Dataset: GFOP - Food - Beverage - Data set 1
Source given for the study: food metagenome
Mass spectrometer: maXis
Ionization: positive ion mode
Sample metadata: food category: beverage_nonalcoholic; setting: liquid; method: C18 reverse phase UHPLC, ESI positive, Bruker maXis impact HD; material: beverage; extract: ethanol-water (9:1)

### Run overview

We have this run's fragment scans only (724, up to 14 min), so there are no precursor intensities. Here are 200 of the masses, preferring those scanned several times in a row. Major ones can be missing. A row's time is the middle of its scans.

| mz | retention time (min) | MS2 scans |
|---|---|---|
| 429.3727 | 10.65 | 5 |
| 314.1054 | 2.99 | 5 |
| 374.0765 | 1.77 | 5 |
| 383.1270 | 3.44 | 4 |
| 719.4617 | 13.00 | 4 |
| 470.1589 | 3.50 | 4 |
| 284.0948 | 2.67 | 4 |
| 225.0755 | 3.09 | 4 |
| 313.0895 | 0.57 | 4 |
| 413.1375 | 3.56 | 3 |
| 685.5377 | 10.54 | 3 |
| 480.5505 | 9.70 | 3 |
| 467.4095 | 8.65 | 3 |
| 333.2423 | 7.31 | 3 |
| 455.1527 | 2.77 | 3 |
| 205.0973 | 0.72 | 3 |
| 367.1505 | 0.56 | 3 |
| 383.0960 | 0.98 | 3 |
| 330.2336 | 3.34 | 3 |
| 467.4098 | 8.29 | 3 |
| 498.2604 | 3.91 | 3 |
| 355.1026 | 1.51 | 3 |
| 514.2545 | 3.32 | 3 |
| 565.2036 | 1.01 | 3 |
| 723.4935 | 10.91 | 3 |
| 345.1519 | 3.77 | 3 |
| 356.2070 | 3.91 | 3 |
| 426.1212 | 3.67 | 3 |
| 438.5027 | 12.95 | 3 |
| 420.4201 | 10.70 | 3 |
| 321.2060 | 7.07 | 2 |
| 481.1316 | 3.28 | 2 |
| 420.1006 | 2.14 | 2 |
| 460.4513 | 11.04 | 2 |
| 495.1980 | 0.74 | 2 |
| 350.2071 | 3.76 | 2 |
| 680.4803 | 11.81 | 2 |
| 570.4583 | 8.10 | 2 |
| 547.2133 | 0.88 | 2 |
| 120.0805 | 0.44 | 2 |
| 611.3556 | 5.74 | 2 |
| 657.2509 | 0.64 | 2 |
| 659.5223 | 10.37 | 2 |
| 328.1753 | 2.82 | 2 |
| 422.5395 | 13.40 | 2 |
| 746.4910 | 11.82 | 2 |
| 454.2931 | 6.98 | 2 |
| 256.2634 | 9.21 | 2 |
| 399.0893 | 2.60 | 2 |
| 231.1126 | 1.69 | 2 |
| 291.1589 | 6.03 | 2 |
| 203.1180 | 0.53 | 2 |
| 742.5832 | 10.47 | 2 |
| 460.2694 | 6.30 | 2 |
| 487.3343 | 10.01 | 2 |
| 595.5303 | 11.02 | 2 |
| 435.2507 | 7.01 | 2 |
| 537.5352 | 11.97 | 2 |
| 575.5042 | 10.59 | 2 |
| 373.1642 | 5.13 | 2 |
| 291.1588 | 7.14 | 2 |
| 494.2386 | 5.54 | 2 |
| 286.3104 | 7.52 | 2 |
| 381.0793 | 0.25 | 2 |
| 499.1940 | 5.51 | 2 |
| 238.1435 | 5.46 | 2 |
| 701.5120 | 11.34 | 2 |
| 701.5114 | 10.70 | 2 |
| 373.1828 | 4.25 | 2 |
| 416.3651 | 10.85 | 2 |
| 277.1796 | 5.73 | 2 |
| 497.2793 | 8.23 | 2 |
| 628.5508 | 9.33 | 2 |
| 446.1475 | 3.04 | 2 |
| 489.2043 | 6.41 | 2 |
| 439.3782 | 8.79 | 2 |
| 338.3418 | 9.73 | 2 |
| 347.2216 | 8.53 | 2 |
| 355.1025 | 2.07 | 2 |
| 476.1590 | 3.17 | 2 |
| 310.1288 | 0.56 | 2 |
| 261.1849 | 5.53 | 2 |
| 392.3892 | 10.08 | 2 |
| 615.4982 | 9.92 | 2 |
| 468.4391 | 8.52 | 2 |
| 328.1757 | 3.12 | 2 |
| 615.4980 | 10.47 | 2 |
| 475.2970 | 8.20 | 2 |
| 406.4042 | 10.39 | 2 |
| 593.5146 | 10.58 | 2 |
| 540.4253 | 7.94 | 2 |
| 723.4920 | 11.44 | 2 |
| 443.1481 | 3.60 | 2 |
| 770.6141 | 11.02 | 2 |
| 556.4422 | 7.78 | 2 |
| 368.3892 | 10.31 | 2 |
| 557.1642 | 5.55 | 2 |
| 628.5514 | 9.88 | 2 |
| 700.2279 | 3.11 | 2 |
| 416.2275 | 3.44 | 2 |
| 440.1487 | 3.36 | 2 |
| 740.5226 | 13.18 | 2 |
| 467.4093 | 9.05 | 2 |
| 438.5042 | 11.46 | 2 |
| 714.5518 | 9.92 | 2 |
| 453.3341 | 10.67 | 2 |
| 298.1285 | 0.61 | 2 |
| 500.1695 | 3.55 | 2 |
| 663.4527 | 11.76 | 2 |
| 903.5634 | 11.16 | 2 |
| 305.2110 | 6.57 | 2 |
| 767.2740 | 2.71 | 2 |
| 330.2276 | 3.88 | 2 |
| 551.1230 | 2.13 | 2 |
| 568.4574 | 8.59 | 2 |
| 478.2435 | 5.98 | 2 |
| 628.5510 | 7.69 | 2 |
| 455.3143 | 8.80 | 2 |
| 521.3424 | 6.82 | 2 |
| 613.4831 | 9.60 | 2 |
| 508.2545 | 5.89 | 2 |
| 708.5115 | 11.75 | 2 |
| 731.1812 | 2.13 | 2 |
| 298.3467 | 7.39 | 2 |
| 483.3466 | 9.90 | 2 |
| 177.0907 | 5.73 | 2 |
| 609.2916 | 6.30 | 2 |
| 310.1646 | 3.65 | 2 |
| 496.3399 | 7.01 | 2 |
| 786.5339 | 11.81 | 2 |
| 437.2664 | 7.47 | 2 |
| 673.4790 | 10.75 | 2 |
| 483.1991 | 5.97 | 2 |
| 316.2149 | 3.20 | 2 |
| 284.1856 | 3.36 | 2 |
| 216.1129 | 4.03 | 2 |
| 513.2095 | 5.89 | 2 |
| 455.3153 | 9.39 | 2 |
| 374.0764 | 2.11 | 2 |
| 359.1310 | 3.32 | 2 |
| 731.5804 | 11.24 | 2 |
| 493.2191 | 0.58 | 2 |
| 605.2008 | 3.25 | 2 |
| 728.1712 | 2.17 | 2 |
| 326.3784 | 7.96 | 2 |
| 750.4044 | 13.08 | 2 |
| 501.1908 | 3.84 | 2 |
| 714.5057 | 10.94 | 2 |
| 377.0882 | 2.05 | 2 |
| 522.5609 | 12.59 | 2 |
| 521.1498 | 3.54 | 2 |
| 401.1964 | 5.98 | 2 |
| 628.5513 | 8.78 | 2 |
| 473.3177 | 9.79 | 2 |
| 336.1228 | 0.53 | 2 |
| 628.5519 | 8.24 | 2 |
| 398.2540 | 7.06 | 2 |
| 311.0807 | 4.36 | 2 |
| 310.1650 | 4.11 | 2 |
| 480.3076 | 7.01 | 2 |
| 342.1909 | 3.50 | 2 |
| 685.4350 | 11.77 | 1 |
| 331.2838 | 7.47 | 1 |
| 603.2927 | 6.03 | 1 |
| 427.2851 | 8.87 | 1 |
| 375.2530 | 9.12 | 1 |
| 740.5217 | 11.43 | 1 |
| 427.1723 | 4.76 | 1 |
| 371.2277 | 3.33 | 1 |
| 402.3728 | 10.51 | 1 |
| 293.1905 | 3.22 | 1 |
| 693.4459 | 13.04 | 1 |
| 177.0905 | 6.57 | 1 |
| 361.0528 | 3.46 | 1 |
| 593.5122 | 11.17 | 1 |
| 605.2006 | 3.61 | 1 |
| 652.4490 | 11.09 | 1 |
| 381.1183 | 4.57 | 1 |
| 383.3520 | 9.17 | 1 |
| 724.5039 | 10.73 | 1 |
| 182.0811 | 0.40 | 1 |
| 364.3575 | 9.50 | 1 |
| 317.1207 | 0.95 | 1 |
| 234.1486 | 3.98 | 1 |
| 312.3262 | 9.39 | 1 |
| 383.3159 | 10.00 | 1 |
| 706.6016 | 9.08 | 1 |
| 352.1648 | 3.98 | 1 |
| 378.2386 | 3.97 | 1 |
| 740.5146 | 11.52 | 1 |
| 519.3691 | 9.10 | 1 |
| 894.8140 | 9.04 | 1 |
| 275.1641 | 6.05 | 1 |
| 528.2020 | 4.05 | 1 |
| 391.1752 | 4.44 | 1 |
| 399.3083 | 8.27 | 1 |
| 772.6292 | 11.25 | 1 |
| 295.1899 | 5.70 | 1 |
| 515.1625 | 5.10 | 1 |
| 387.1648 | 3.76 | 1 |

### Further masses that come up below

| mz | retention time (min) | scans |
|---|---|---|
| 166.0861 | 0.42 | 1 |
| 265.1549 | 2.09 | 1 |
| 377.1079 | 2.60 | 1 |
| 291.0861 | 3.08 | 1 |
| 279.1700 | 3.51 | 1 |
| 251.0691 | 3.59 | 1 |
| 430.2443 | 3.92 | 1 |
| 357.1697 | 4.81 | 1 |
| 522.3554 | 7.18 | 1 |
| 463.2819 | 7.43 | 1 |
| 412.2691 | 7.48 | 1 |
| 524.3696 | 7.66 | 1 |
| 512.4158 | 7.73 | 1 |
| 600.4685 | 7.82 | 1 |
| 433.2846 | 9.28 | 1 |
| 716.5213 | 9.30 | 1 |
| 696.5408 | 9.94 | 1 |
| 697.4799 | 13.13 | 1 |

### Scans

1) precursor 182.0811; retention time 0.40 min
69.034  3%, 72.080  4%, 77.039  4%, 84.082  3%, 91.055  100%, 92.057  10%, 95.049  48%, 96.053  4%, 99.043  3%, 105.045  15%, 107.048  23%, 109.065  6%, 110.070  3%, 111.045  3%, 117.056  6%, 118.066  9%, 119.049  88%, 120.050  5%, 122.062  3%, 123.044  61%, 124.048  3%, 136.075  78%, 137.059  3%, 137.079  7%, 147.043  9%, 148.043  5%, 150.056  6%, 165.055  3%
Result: [M+H]+ of Tyrosine (C9H11NO3); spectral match. NC(Cc1ccc(O)cc1)C(=O)O.
Fragment ions:
- m/z 77.039 C6H5+ phenyl
- m/z 91.055 C7H7+ benzyl/tropylium
- m/z 95.049 C6H7O+ (*c1ccc(O)cc1)
- m/z 107.048 C7H7O+ hydroxybenzyl
- m/z 109.065 C7H9O+ (*Cc1ccc(O)cc1)
- m/z 119.049 C8H7O+ loss of CH5NO2
- m/z 123.044 C7H7O2+ loss of C2H5NO
- m/z 136.075 C8H10NO+ tyrosine immonium
- m/z 137.059 C8H9O2+ loss of CH3NO
- m/z 147.043 C9H7O2+ loss of H2O + NH3
- m/z 165.055 C9H9O3+ loss of NH3

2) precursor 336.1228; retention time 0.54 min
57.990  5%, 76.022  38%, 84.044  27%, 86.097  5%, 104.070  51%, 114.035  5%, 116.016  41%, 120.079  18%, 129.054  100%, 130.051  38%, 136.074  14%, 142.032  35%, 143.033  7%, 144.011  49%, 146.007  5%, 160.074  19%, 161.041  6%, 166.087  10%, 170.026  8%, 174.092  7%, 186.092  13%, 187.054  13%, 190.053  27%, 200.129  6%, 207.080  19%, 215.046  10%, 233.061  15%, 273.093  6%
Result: [M+H]+ of C12H21N3O6S; probably Glutathione ethyl ester, CCOC(=O)CNC(=O)C(CS)NC(=O)CCC(N)C(=O)O or a near isomer. Confidence 0.74.
Fragment ions:
- m/z 76.022 C2H6NS+
- m/z 84.044 C4H6NO+
- m/z 104.070 C4H10NO2+
- m/z 116.016 C4H6NOS+
- m/z 129.054 C6H9O3+
- m/z 142.032 C6H8NOS+
- m/z 144.011 C5H6NO2S+
- m/z 146.007 C4H4NO5+
- m/z 160.074 C10H10NO+
- m/z 161.041 C10H9S+
- m/z 170.026 C7H8NO2S+
- m/z 190.053 C7H12NO3S+
- m/z 207.080 C7H15N2O3S+
- m/z 233.061 C11H11N3OS+•

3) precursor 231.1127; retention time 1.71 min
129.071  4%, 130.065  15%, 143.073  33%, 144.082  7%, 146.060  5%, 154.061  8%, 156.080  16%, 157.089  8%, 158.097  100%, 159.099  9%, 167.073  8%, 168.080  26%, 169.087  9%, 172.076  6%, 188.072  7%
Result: Level 2: Tetrahydroharman-3-carboxylic acid | C13H14N2O2 | [M+H]+ | CC1NC(C(=O)O)Cc2c1[nH]c1ccccc21.
Fragment ions:
- m/z 130.065 C9H8N+ indolylmethyl (quinolinium)
- m/z 143.073 C10H9N+•
- m/z 146.060 C9H8NO+ loss of C4H7NO
- m/z 156.080 C11H10N+ loss of C2H5NO2
- m/z 158.097 C11H12N+ loss of C2H3NO2
- m/z 168.080 C12H10N+ loss of CH5NO2

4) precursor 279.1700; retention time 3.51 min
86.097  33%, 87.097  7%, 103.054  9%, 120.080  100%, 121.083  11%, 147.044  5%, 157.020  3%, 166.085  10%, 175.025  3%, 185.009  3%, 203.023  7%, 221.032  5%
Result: Tentatively H-Phe-Leu-OH, CC(C)CC(NC(=O)C(N)Cc1ccccc1)C(=O)O or a related isomer (C15H22N2O3, [M+H]+). Confidence 0.54.
Fragment ions:
- m/z 86.097 C5H12N+
- m/z 103.054 C8H7+
- m/z 120.080 C8H10N+
- m/z 147.044 C9H7O2+

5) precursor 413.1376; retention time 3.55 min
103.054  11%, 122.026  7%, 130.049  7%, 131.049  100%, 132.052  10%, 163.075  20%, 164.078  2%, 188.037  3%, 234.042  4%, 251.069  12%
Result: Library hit: COc1cc(C=CCNC(CCC(=O)NC(CS)C(=O)O)C(=O)O)ccc1O; C18H24N2O7S; [M+H]+.
Fragment ions:
- m/z 103.054 C8H7+
- m/z 122.026 C3H8NO2S+
- m/z 130.049 C5H8NO3+
- m/z 131.049 C9H7O+
- m/z 163.075 C10H11O2+ (*CC=Cc1ccc(O)c(OC)c1)
- m/z 188.037 C7H10NO3S+
- m/z 234.042 C8H12NO5S+ (*C(CCC(=O)NC(CS)C(=O)O)C(=O)O)

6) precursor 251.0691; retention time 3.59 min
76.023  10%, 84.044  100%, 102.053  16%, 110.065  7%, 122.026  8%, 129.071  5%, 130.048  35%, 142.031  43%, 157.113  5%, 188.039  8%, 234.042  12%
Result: [M+H]+, C8H14N2O5S, OC(=O)C(CS)NC(=O)CCC(N)C(=O)O, gamma-Glutamylcysteine [level 2].
Fragment ions:
- m/z 84.044 C4H6NO+
- m/z 122.026 C3H8NO2S+
- m/z 142.031 C6H8NOS+
- m/z 234.042 C8H12NO5S+ loss of NH3

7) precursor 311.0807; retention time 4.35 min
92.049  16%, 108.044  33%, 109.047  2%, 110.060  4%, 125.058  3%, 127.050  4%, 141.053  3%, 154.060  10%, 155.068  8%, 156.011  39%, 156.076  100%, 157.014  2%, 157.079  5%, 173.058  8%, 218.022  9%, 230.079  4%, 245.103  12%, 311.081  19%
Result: Likely Sulfadimethoxine, COc1cc(NS(=O)(=O)c2ccc(N)cc2)nc(OC)n1 (C12H14N4O4S, [M+H]+). Confidence 0.79.
Fragment ions:
- m/z 92.049 C6H6N+ (*c1ccc(N)cc1)
- m/z 108.044 C6H6NO+
- m/z 154.060 C6H8N3O2+ (*Nc1cc(OC)nc(OC)n1)
- m/z 156.011 C6H6NO2S+ (*S(=O)(=O)c1ccc(N)cc1)
- m/z 156.076 C6H10N3O2+ (*Nc1cc(OC)nc(OC)n1)
- m/z 218.022 C6H8N3O4S+ (*S(=O)(=O)Nc1cc(OC)nc(OC)n1)
- m/z 245.103 C12H13N4O2+ loss of H2O2S
- m/z 311.081 C12H15N4O4S+ precursor
Candidates for C12H14N4O4S [M+H]+, with the chance of each:
- Sulfadimethoxine, COc1cc(NS(=O)(=O)c2ccc(N)cc2)nc(OC)n1 (0.79)
- sulphamoprine, COc1cc(OC)nc(NS(=O)(=O)c2ccc(N)cc2)n1 (0.09)
- Sulfadoxine, COc1ncnc(NS(=O)(=O)c2ccc(N)cc2)c1OC (0.05)
- other (0.07)

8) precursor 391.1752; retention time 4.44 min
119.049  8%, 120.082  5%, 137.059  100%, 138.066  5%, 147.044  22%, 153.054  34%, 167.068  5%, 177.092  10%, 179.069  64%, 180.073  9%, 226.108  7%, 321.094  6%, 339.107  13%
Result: Tentatively COc1cc(CCC(=O)CC(O)CCc2cc(O)c(O)c(OC)c2)ccc1O (C21H26O7, [M+H]+). Confidence 0.61.
Fragment ions:
- m/z 119.049 C8H7O+
- m/z 137.059 C8H9O2+
- m/z 147.044 C9H7O2+
- m/z 153.054 C8H9O3+
- m/z 179.069 C10H11O3+
Candidates for C21H26O7 [M+H]+, with the chance of each:
- COc1cc(CCC(=O)CC(O)CCc2cc(O)c(O)c(OC)c2)ccc1O (0.61)
- COc1cc(CCC(=O)CC(O)CCc2ccc(O)c(OCO)c2)ccc1O (0.04)
- other (0.35)

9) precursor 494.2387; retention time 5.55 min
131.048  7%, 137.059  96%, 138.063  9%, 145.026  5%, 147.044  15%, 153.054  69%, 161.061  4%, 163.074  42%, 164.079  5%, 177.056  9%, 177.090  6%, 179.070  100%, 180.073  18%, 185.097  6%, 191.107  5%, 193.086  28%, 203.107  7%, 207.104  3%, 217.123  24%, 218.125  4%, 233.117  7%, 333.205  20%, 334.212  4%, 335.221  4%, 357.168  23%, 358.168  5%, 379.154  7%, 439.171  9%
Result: Tentatively COc1cc(CCC(CC(CCc2cc(O)c(O)c(OC)c2)OC(C)=O)OC(C)=O)ccc1O or a related isomer (C25H32O9, [M+NH4]+). Confidence 0.52.
Fragment ions:
- m/z 131.048 C9H7O+
- m/z 137.059 C8H9O2+
- m/z 147.044 C9H7O2+
- m/z 153.054 C8H9O3+
- m/z 163.074 C10H11O2+
- m/z 177.090 C11H13O2+
- m/z 179.070 C10H11O3+
- m/z 233.117 C14H17O3+
- m/z 333.205 C20H29O4+
- m/z 335.221 C20H31O4+
- m/z 357.168 C21H25O5+
- m/z 379.154 C23H23O5+
Candidates for C25H32O9 [M+NH4]+, with the chance of each:
- COc1cc(CCC(CC(CCc2cc(O)c(O)c(OC)c2)OC(C)=O)OC(C)=O)ccc1O (0.39)
- other (0.61)

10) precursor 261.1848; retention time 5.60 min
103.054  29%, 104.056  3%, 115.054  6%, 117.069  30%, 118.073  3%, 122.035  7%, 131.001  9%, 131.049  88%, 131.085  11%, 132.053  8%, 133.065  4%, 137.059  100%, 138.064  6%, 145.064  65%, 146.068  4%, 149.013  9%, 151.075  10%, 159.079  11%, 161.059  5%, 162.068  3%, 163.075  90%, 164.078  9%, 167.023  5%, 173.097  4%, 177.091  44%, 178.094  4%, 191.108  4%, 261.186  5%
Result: Tentatively Paradol, CCCCCCCC(=O)CCc1ccc(O)c(OC)c1 (C17H26O3, [M+H-H2O]+). Confidence 0.67. Likely class: Phenols.
Fragment ions:
- m/z 103.054 C8H7+
- m/z 115.054 C9H7+
- m/z 117.069 C9H9+
- m/z 131.049 C9H7O+
- m/z 131.085 C10H11+
- m/z 133.065 C9H9O+
- m/z 137.059 C8H9O2+
- m/z 145.064 C10H9O+
- m/z 151.075 C9H11O2+
- m/z 159.079 C11H11O+
- m/z 161.059 C10H9O2+
- m/z 163.075 C10H11O2+ loss of C7H14
- m/z 177.091 C11H13O2+ loss of C6H12
- m/z 261.186 C17H25O2+ precursor
Candidates for C17H26O3 [M+H-H2O]+, with the chance of each:
- Paradol, CCCCCCCC(=O)CCc1ccc(O)c(OC)c1 (0.67)
- other (0.33)

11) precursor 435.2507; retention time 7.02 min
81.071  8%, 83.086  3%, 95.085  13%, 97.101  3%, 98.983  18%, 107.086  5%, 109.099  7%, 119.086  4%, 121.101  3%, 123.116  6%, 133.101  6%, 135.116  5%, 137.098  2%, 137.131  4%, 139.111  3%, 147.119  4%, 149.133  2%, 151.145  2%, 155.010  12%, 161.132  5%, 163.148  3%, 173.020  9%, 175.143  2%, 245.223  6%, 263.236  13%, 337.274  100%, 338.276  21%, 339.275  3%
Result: Tentatively the lipid LPA 18:2 (C21H39O7P, [M+H]+). Confidence 0.58.
Fragment ions:
- m/z 95.085 C7H11+
- m/z 98.983 H4O4P+
- m/z 107.086 C8H11+
- m/z 123.116 C9H15+
- m/z 133.101 C10H13+
- m/z 135.116 C10H15+
- m/z 155.010 C3H8O5P+
- m/z 161.132 C12H17+
- m/z 173.020 C3H10O6P+
- m/z 263.236 C18H31O+
- m/z 337.274 C21H37O3+ loss of H3PO4

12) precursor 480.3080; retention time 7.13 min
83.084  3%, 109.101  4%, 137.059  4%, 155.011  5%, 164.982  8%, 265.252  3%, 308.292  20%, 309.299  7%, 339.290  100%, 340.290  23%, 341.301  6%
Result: Fragments are those of a lysophosphatidylethanolamine. Mass fits LPE 18:1, C23H46NO7P, as [M+H]+.
Fragment ions:
- m/z 339.290 C21H39O3+

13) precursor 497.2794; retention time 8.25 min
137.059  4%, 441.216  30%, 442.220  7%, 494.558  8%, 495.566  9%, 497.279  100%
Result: Tentatively bis(2,4-ditert-butylphenyl) hydrogen phosphate, CC(C)(C)c1ccc(OP(=O)(O)Oc2ccc(C(C)(C)C)cc2C(C)(C)C)c(C(C)(C)C)c1 (C28H43O4P, [M+Na]+). Another ion of the same compound would help confirm this. Confidence 0.54.
Fragment ions:
- m/z 441.216 C24H35NaO4P+ loss of C4H8
- m/z 497.279 C28H43NaO4P+ precursor

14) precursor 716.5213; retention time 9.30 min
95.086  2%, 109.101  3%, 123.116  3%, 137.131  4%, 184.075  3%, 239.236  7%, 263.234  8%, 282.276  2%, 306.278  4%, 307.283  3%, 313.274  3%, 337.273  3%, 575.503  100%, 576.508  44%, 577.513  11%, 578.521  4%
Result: phosphatidylethanolamine; PE 34:2; C39H74NO8P; [M+H]+. Sum composition; the individual chains are not resolved.
Fragment ions:
- m/z 239.236 C16H31O+
- m/z 306.278 C20H36NO+
- m/z 575.503 C37H67O4+

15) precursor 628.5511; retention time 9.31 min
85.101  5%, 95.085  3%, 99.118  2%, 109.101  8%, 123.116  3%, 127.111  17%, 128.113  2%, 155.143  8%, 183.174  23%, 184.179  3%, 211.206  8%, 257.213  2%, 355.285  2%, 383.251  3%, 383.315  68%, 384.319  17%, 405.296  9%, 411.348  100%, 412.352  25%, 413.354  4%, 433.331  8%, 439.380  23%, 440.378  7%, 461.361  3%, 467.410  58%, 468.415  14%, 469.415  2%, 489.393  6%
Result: Level 3: TG 34:0 | C37H70O6 | [M+NH4]+. Only the total of carbons and double bonds is known.
Fragment ions:
- m/z 85.101 C6H13+
- m/z 109.101 C8H13+
- m/z 127.111 C8H15O+
- m/z 155.143 C10H19O+
- m/z 183.174 C12H23O+
- m/z 211.206 C14H27O+
- m/z 383.315 C23H43O4+
- m/z 411.348 C25H47O4+
- m/z 467.410 C29H55O4+

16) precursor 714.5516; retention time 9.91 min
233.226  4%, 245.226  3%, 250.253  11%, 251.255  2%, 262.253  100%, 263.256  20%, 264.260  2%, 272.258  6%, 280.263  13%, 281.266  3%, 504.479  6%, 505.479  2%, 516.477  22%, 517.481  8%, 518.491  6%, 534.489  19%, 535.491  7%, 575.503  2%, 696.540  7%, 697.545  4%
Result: Tentatively the lipid HexCer 34:2;O3 (C40H75NO9, [M+H]+). Confidence 0.53.
Fragment ions:
- m/z 233.226 C17H29+
- m/z 250.253 C17H32N+
- m/z 262.253 C18H32N+
- m/z 272.258 C16H34NO2+
- m/z 280.263 C18H34NO+
- m/z 516.477 C34H62NO2+
- m/z 518.491 C34H64NO2+
- m/z 534.489 C34H64NO3+
- m/z 696.540 C40H74NO8+ loss of H2O

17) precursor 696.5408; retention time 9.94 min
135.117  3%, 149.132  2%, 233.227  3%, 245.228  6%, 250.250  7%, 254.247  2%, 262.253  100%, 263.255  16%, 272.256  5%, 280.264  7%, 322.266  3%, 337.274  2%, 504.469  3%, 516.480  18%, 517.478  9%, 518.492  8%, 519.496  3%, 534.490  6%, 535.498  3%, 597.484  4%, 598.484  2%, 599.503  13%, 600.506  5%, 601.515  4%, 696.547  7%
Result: Appears at about the same time as scan 16, and the two masses fit one molecule, C40H75NO9, as [M+H]+ there and [M+H-H2O]+ here. Without that clue: Tentatively the lipid HexCer 34:3;O2 (C40H73NO8, [M+H]+). Confidence 0.64.
Fragment ions:
- m/z 262.253 C18H32N+
- m/z 272.256 C16H34NO2+
- m/z 517.478 C38H61+
- m/z 518.492 C34H64NO2+
- m/z 599.503 C39H67O4+

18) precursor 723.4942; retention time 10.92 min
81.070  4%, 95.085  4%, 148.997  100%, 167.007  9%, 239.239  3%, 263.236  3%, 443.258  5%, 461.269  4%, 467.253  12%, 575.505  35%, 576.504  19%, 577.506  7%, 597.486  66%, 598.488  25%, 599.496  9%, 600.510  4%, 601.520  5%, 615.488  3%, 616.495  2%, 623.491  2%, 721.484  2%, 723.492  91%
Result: Tentatively CCCCCC=CCC=CCCCCCCCC(=O)OCC(COP(=O)(O)OCC)OC(=O)CCCCCCCCCCCCCCC or a related isomer (C39H73O8P, [M+Na]+). Confidence 0.53. Likely class: Glycerophospholipids.
Fragment ions:
- m/z 95.085 C7H11+
- m/z 148.997 C2H7NaO4P+
- m/z 167.007 C2H9NaO5P+
- m/z 467.253 C23H41NaO6P+
- m/z 723.492 C39H73NaO8P+ precursor

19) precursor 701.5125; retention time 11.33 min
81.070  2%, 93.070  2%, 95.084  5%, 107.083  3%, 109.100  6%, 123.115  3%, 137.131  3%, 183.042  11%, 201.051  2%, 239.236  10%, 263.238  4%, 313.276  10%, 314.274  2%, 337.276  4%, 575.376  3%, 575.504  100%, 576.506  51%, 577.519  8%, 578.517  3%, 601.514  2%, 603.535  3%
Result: Tentatively 1-palmitoyl-2-linoleoyl-glycero-3-phosphoethanol, CCCCCC=CCC=CCCCCCCCC(=O)OC(COC(=O)CCCCCCCCCCCCCCC)COP(=O)(O)OCC or a related isomer (C39H73O8P, [M+H]+). Confidence 0.55.
Fragment ions:
- m/z 95.084 C7H11+
- m/z 239.236 C16H31O+
- m/z 575.504 C37H67O4+
- m/z 576.506 C37H68O4+•
- m/z 577.519 C37H69O4+

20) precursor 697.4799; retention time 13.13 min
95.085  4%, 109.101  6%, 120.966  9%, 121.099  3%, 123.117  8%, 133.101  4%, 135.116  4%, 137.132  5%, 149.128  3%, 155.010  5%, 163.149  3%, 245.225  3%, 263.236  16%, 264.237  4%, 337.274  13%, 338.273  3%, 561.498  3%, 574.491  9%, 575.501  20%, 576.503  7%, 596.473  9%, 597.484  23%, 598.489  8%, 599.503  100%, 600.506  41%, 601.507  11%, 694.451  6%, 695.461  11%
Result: Tentatively the lipid PA 36:4 (C39H69O8P, [M+H]+). Confidence 0.59.
Fragment ions:
- m/z 95.085 C7H11+
- m/z 109.101 C8H13+
- m/z 123.117 C9H15+
- m/z 137.132 C10H17+
- m/z 155.010 C3H8O5P+
- m/z 263.236 C18H31O+
- m/z 337.274 C21H37O3+
- m/z 575.501 C37H67O4+
- m/z 597.484 C39H65O4+
- m/z 599.503 C39H67O4+ loss of H3PO4

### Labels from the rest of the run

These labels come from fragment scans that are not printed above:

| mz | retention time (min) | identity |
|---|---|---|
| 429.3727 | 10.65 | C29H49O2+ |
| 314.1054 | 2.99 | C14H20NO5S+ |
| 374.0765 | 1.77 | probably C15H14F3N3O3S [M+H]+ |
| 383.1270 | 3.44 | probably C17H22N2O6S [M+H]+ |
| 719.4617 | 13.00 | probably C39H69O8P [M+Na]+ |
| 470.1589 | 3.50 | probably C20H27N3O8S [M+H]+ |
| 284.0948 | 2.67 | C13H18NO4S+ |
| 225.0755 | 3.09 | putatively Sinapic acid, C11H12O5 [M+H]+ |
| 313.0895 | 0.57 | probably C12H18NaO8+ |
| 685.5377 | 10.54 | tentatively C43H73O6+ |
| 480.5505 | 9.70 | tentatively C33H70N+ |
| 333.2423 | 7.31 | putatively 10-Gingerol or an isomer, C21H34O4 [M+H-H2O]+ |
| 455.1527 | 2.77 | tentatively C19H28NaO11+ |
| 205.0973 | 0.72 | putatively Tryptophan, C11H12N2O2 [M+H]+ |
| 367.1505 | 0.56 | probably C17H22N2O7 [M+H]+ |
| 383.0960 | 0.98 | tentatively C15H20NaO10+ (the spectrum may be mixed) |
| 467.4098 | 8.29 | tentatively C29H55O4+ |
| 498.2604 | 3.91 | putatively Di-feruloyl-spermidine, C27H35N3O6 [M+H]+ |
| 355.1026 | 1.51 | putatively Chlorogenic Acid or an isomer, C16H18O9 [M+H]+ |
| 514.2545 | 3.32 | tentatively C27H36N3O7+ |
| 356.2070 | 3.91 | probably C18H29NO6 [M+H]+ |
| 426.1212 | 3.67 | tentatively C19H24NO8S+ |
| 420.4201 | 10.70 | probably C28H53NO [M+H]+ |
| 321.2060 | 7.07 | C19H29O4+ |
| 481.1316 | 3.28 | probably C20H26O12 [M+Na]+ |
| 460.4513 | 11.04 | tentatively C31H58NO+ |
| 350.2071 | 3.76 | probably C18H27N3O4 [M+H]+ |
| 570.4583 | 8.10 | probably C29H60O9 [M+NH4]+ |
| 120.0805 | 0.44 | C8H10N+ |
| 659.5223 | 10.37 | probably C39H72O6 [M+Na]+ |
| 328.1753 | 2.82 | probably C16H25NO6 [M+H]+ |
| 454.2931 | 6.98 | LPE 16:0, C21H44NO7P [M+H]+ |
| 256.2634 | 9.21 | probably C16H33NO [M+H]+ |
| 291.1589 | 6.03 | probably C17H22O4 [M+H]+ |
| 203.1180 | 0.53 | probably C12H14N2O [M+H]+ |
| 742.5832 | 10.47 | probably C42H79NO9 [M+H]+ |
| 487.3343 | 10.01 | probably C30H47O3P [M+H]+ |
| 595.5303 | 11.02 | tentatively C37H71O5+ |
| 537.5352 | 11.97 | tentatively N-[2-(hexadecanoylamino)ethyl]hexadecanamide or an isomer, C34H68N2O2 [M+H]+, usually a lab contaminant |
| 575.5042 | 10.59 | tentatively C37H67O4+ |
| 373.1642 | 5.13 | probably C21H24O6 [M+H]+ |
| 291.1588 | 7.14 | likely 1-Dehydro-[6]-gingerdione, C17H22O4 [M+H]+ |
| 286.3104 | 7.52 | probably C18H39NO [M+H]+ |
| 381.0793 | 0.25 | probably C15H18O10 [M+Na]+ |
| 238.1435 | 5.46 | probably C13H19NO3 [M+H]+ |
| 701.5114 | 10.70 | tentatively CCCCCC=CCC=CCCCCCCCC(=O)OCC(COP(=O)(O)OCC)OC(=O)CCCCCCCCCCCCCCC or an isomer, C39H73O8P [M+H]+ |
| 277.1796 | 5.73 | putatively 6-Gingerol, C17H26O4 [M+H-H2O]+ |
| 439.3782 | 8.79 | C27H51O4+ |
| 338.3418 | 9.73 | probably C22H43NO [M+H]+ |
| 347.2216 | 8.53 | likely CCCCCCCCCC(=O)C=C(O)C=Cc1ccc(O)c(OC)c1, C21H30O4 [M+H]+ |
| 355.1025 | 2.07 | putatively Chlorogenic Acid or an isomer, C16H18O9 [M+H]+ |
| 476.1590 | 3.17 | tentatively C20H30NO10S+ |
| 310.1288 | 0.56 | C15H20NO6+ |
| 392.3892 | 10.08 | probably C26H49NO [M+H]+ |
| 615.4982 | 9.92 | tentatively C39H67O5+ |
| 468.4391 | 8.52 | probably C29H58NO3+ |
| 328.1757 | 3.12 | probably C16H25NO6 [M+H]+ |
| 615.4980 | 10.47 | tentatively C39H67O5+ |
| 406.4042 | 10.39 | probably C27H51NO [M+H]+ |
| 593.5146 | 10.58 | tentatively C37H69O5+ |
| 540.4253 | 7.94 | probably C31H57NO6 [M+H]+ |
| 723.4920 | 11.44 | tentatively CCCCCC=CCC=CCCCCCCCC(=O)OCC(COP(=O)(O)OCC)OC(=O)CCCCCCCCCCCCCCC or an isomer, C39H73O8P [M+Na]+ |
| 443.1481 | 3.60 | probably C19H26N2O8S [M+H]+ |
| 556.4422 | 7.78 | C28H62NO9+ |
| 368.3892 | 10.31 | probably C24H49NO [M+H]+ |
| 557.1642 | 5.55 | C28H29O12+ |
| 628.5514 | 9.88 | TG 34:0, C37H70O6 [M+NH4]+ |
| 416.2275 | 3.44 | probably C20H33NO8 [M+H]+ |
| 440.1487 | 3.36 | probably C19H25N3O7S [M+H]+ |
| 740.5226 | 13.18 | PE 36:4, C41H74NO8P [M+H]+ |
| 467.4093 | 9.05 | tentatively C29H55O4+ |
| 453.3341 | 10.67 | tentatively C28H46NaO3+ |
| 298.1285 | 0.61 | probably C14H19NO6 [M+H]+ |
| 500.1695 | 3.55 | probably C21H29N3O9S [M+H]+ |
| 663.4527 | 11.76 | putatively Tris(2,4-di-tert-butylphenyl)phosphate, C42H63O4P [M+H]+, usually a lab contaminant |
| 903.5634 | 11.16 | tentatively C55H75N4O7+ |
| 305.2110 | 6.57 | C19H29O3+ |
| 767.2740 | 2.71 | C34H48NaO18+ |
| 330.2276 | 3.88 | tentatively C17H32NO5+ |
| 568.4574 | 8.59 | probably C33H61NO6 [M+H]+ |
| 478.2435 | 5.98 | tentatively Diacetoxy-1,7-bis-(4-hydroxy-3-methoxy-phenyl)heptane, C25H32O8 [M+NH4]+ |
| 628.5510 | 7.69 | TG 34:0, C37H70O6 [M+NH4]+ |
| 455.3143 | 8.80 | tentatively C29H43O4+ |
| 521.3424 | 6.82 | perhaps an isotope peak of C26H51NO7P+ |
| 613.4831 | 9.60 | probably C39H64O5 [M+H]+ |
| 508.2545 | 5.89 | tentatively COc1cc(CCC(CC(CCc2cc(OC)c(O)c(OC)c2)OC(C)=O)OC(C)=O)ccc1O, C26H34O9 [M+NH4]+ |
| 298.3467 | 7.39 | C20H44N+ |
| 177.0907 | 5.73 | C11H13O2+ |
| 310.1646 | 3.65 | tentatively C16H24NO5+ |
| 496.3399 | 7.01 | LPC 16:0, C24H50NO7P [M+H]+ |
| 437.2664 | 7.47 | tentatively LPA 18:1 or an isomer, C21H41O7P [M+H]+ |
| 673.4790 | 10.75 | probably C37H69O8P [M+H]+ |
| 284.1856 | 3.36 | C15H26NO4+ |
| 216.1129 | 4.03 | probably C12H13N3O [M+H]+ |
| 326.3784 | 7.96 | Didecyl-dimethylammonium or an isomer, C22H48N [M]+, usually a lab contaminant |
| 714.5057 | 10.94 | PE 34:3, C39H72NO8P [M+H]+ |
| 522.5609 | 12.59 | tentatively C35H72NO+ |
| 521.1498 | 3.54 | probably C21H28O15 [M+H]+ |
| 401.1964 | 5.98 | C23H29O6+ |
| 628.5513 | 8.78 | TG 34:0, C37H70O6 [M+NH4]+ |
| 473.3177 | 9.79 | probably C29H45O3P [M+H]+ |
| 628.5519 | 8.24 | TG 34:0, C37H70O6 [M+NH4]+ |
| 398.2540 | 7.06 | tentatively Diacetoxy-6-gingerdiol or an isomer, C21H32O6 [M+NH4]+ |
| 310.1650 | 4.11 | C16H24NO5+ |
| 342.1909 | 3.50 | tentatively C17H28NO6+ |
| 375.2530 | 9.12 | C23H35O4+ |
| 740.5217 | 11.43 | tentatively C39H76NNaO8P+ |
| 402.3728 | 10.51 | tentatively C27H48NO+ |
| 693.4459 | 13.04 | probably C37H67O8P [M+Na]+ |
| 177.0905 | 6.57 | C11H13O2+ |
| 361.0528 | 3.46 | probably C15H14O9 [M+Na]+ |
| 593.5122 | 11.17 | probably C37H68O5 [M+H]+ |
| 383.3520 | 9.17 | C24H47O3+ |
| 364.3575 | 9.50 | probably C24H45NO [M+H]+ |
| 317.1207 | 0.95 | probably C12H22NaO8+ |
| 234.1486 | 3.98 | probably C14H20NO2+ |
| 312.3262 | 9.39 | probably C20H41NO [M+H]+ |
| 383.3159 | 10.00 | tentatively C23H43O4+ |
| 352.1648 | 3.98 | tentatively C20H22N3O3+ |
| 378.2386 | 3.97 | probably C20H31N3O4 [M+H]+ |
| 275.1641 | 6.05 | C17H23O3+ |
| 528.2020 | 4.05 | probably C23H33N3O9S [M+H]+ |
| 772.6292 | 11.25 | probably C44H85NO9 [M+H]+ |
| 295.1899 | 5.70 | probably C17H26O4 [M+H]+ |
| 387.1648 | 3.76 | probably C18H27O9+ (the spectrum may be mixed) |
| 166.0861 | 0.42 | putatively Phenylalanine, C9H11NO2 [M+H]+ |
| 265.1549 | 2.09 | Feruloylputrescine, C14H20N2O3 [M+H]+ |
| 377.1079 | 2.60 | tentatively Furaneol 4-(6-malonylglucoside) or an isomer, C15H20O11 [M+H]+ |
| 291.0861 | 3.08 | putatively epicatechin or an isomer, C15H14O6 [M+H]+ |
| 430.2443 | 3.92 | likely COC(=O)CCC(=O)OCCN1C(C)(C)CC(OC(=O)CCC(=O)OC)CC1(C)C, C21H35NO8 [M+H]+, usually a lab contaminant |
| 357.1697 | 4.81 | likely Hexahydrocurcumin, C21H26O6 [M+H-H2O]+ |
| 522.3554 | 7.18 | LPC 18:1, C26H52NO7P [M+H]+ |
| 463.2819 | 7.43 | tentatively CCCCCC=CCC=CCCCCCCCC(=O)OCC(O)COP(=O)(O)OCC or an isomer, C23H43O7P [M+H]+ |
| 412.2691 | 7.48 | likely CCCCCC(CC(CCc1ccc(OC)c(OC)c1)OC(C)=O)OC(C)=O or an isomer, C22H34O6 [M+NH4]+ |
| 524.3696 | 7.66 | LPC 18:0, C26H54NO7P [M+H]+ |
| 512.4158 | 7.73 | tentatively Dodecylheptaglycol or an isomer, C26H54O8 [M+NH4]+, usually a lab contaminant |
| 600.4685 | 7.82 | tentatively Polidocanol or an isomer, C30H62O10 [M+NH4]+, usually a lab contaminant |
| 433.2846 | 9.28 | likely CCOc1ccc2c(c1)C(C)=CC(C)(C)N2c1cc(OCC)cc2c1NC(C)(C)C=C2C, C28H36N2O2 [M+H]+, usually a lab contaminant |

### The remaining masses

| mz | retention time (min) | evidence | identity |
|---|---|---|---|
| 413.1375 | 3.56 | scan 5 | putatively COc1cc(C=CCNC(CCC(=O)NC(CS)C(=O)O)C(=O)O)ccc1O, C18H24N2O7S [M+H]+ |
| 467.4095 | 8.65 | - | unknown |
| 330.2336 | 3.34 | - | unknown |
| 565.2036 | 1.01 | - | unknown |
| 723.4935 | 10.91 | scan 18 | tentatively CCCCCC=CCC=CCCCCCCCC(=O)OCC(COP(=O)(O)OCC)OC(=O)CCCCCCCCCCCCCCC or an isomer, C39H73O8P [M+Na]+ |
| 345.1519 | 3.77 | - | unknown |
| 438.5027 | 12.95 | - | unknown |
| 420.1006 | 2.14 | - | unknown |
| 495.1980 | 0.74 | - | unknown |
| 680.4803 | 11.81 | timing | probably [M+NH4]+ of the molecule that gives 663.4527 (putatively Tris(2,4-di-tert-butylphenyl)phosphate), usually a lab contaminant |
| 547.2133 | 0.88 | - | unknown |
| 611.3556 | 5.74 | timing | probably [2M+Na]+ of the molecule that gives 277.1796 (putatively 6-Gingerol) |
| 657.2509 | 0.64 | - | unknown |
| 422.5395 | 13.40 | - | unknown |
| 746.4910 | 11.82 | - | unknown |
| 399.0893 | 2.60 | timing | probably [M+Na]+ of the molecule that gives 377.1079 (tentatively Furaneol 4-(6-malonylglucoside) or an isomer) |
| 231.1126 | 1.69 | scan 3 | putatively Tetrahydroharman-3-carboxylic acid, C13H14N2O2 [M+H]+ |
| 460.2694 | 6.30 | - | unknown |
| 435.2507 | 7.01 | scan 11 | tentatively LPA 18:2, C21H39O7P [M+H]+ |
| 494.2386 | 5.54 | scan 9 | tentatively COc1cc(CCC(CC(CCc2cc(O)c(O)c(OC)c2)OC(C)=O)OC(C)=O)ccc1O or an isomer, C25H32O9 [M+NH4]+ |
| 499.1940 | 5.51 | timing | probably [M+Na]+ of the molecule that gives 494.2386 (C25H32O9) |
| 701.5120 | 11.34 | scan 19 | tentatively 1-palmitoyl-2-linoleoyl-glycero-3-phosphoethanol or an isomer, C39H73O8P [M+H]+ |
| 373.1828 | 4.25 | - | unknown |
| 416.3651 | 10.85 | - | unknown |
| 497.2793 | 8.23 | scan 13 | tentatively bis(2,4-ditert-butylphenyl) hydrogen phosphate, C28H43O4P [M+Na]+, usually a lab contaminant |
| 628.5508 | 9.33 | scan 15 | TG 34:0, C37H70O6 [M+NH4]+ |
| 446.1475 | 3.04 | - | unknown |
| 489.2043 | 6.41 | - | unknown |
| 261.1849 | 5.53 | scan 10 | tentatively Paradol, C17H26O3 [M+H-H2O]+ |
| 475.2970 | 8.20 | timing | probably [M+H]+ of the molecule that gives 497.2793 (C28H43O4P), usually a lab contaminant |
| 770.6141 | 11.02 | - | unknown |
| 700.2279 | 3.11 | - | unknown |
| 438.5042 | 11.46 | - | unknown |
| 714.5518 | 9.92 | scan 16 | tentatively HexCer 34:2;O3, C40H75NO9 [M+H]+ |
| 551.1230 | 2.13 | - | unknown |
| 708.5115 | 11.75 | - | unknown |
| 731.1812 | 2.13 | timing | probably [2M+Na]+ of the molecule that gives 355.1025 (putatively Chlorogenic Acid or an isomer) |
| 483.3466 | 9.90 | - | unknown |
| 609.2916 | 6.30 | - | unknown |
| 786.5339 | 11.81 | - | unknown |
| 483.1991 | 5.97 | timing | probably [M+Na]+ of the molecule that gives 478.2435 (C25H32O8) |
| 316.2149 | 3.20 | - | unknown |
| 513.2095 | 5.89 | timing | probably [M+Na]+ of the molecule that gives 508.2545 (C26H34O9) |
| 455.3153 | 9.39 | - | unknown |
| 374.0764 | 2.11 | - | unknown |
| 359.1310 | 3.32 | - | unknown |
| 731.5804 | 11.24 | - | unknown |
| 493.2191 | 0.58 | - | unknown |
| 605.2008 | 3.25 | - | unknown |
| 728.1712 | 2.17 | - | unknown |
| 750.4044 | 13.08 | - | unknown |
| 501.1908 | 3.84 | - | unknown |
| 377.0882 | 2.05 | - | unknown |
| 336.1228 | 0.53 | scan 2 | likely Glutathione ethyl ester or an isomer, C12H21N3O6S [M+H]+ |
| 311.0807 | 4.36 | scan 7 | likely Sulfadimethoxine, C12H14N4O4S [M+H]+, often an added standard |
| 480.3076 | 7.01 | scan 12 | LPE 18:1, C23H46NO7P [M+H]+ |
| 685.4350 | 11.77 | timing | probably [M+Na]+ of the molecule that gives 663.4527 (putatively Tris(2,4-di-tert-butylphenyl)phosphate), usually a lab contaminant |
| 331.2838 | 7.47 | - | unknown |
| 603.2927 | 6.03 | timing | probably [2M+Na]+ of the molecule that gives 291.1589 (C17H22O4) |
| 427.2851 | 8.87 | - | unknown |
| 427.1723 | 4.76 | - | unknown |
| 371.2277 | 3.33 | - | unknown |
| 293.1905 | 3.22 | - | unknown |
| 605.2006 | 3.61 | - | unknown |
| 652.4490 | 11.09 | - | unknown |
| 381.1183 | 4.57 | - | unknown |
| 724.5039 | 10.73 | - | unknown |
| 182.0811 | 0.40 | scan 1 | putatively Tyrosine, C9H11NO3 [M+H]+ |
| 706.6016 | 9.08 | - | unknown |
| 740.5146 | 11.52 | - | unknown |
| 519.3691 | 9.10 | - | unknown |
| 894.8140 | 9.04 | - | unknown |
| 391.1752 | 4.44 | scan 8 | tentatively COc1cc(CCC(=O)CC(O)CCc2cc(O)c(O)c(OC)c2)ccc1O, C21H26O7 [M+H]+ |
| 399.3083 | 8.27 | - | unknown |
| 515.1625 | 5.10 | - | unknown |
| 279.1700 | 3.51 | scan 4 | tentatively H-Phe-Leu-OH or an isomer, C15H22N2O3 [M+H]+ |
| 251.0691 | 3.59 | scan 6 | putatively gamma-Glutamylcysteine, C8H14N2O5S [M+H]+ |
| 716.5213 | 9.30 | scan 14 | PE 34:2, C39H74NO8P [M+H]+ |
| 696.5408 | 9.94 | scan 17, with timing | tentatively HexCer 34:3;O2, C40H73NO8 [M+H]+, though it may just be [M+H-H2O]+ of the molecule that gives 714.5518 (tentatively HexCer 34:2;O3) |
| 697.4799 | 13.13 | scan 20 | tentatively PA 36:4, C39H69O8P [M+H]+ |

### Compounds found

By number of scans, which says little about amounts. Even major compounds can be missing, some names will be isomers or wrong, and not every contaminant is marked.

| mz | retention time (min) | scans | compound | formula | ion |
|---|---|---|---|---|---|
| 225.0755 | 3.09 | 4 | putatively Sinapic acid | C11H12O5 | [M+H]+ |
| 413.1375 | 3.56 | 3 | putatively COc1cc(C=CCNC(CCC(=O)NC(CS)C(=O)O)C(=O)O)ccc1O | C18H24N2O7S | [M+H]+ |
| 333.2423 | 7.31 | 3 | putatively 10-Gingerol or an isomer | C21H34O4 | [M+H-H2O]+ |
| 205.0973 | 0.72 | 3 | putatively Tryptophan | C11H12N2O2 | [M+H]+ |
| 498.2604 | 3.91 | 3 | putatively Di-feruloyl-spermidine | C27H35N3O6 | [M+H]+ |
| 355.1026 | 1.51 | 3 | putatively Chlorogenic Acid or an isomer | C16H18O9 | [M+H]+ |
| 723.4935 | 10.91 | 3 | tentatively CCCCCC=CCC=CCCCCCCCC(=O)OCC(COP(=O)(O)OCC)OC(=O)CCCCCCCCCCCCCCC or an isomer | C39H73O8P | [M+Na]+ |
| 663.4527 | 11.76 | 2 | putatively Tris(2,4-di-tert-butylphenyl)phosphate, usually a lab contaminant | C42H63O4P | [M+H]+ |
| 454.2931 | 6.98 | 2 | LPE 16:0 | C21H44NO7P | [M+H]+ |
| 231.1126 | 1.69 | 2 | putatively Tetrahydroharman-3-carboxylic acid | C13H14N2O2 | [M+H]+ |
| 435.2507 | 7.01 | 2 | tentatively LPA 18:2 | C21H39O7P | [M+H]+ |
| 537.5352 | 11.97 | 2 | tentatively N-[2-(hexadecanoylamino)ethyl]hexadecanamide or an isomer, usually a lab contaminant | C34H68N2O2 | [M+H]+ |
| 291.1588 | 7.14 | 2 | likely 1-Dehydro-[6]-gingerdione | C17H22O4 | [M+H]+ |
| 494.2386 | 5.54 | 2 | tentatively COc1cc(CCC(CC(CCc2cc(O)c(O)c(OC)c2)OC(C)=O)OC(C)=O)ccc1O or an isomer | C25H32O9 | [M+NH4]+ |
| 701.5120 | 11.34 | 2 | tentatively 1-palmitoyl-2-linoleoyl-glycero-3-phosphoethanol or an isomer | C39H73O8P | [M+H]+ |
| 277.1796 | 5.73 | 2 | putatively 6-Gingerol | C17H26O4 | [M+H-H2O]+ |
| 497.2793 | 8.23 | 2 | tentatively bis(2,4-ditert-butylphenyl) hydrogen phosphate, usually a lab contaminant | C28H43O4P | [M+Na]+ |
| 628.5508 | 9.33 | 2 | TG 34:0 | C37H70O6 | [M+NH4]+ |
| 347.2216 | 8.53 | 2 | likely CCCCCCCCCC(=O)C=C(O)C=Cc1ccc(O)c(OC)c1 | C21H30O4 | [M+H]+ |
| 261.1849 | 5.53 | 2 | tentatively Paradol | C17H26O3 | [M+H-H2O]+ |
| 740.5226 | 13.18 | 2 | PE 36:4 | C41H74NO8P | [M+H]+ |
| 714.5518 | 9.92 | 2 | tentatively HexCer 34:2;O3 | C40H75NO9 | [M+H]+ |
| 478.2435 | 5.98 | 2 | tentatively Diacetoxy-1,7-bis-(4-hydroxy-3-methoxy-phenyl)heptane | C25H32O8 | [M+NH4]+ |
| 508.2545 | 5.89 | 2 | tentatively COc1cc(CCC(CC(CCc2cc(OC)c(O)c(OC)c2)OC(C)=O)OC(C)=O)ccc1O | C26H34O9 | [M+NH4]+ |
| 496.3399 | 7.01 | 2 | LPC 16:0 | C24H50NO7P | [M+H]+ |
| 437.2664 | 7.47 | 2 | tentatively LPA 18:1 or an isomer | C21H41O7P | [M+H]+ |
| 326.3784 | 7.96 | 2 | Didecyl-dimethylammonium or an isomer, usually a lab contaminant | C22H48N | [M]+ |
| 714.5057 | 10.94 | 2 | PE 34:3 | C39H72NO8P | [M+H]+ |
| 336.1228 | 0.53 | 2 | likely Glutathione ethyl ester or an isomer | C12H21N3O6S | [M+H]+ |
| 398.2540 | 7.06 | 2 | tentatively Diacetoxy-6-gingerdiol or an isomer | C21H32O6 | [M+NH4]+ |
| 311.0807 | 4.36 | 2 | likely Sulfadimethoxine, often an added standard | C12H14N4O4S | [M+H]+ |
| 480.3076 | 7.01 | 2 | LPE 18:1 | C23H46NO7P | [M+H]+ |
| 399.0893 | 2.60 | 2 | tentatively Furaneol 4-(6-malonylglucoside) or an isomer | C15H20O11 | probably [M+Na]+ |
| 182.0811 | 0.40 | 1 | putatively Tyrosine | C9H11NO3 | [M+H]+ |
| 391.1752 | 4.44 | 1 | tentatively COc1cc(CCC(=O)CC(O)CCc2cc(O)c(O)c(OC)c2)ccc1O | C21H26O7 | [M+H]+ |
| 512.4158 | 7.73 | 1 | tentatively Dodecylheptaglycol or an isomer, usually a lab contaminant | C26H54O8 | [M+NH4]+ |
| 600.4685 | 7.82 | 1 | tentatively Polidocanol or an isomer, usually a lab contaminant | C30H62O10 | [M+NH4]+ |
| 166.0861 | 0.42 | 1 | putatively Phenylalanine | C9H11NO2 | [M+H]+ |
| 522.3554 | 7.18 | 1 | LPC 18:1 | C26H52NO7P | [M+H]+ |
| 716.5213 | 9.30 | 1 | PE 34:2 | C39H74NO8P | [M+H]+ |
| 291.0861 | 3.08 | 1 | putatively epicatechin or an isomer | C15H14O6 | [M+H]+ |
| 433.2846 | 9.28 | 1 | likely CCOc1ccc2c(c1)C(C)=CC(C)(C)N2c1cc(OCC)cc2c1NC(C)(C)C=C2C, usually a lab contaminant | C28H36N2O2 | [M+H]+ |
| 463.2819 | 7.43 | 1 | tentatively CCCCCC=CCC=CCCCCCCCC(=O)OCC(O)COP(=O)(O)OCC or an isomer | C23H43O7P | [M+H]+ |
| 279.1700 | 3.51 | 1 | tentatively H-Phe-Leu-OH or an isomer | C15H22N2O3 | [M+H]+ |
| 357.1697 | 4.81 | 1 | likely Hexahydrocurcumin | C21H26O6 | [M+H-H2O]+ |
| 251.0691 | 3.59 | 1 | putatively gamma-Glutamylcysteine | C8H14N2O5S | [M+H]+ |
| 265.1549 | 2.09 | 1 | Feruloylputrescine | C14H20N2O3 | [M+H]+ |
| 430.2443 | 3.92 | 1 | likely COC(=O)CCC(=O)OCCN1C(C)(C)CC(OC(=O)CCC(=O)OC)CC1(C)C, usually a lab contaminant | C21H35NO8 | [M+H]+ |
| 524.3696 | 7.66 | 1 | LPC 18:0 | C26H54NO7P | [M+H]+ |
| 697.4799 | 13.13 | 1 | tentatively PA 36:4 | C39H69O8P | [M+H]+ |
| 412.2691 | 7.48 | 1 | likely CCCCCC(CC(CCc1ccc(OC)c(OC)c1)OC(C)=O)OC(C)=O or an isomer | C22H34O6 | [M+NH4]+ |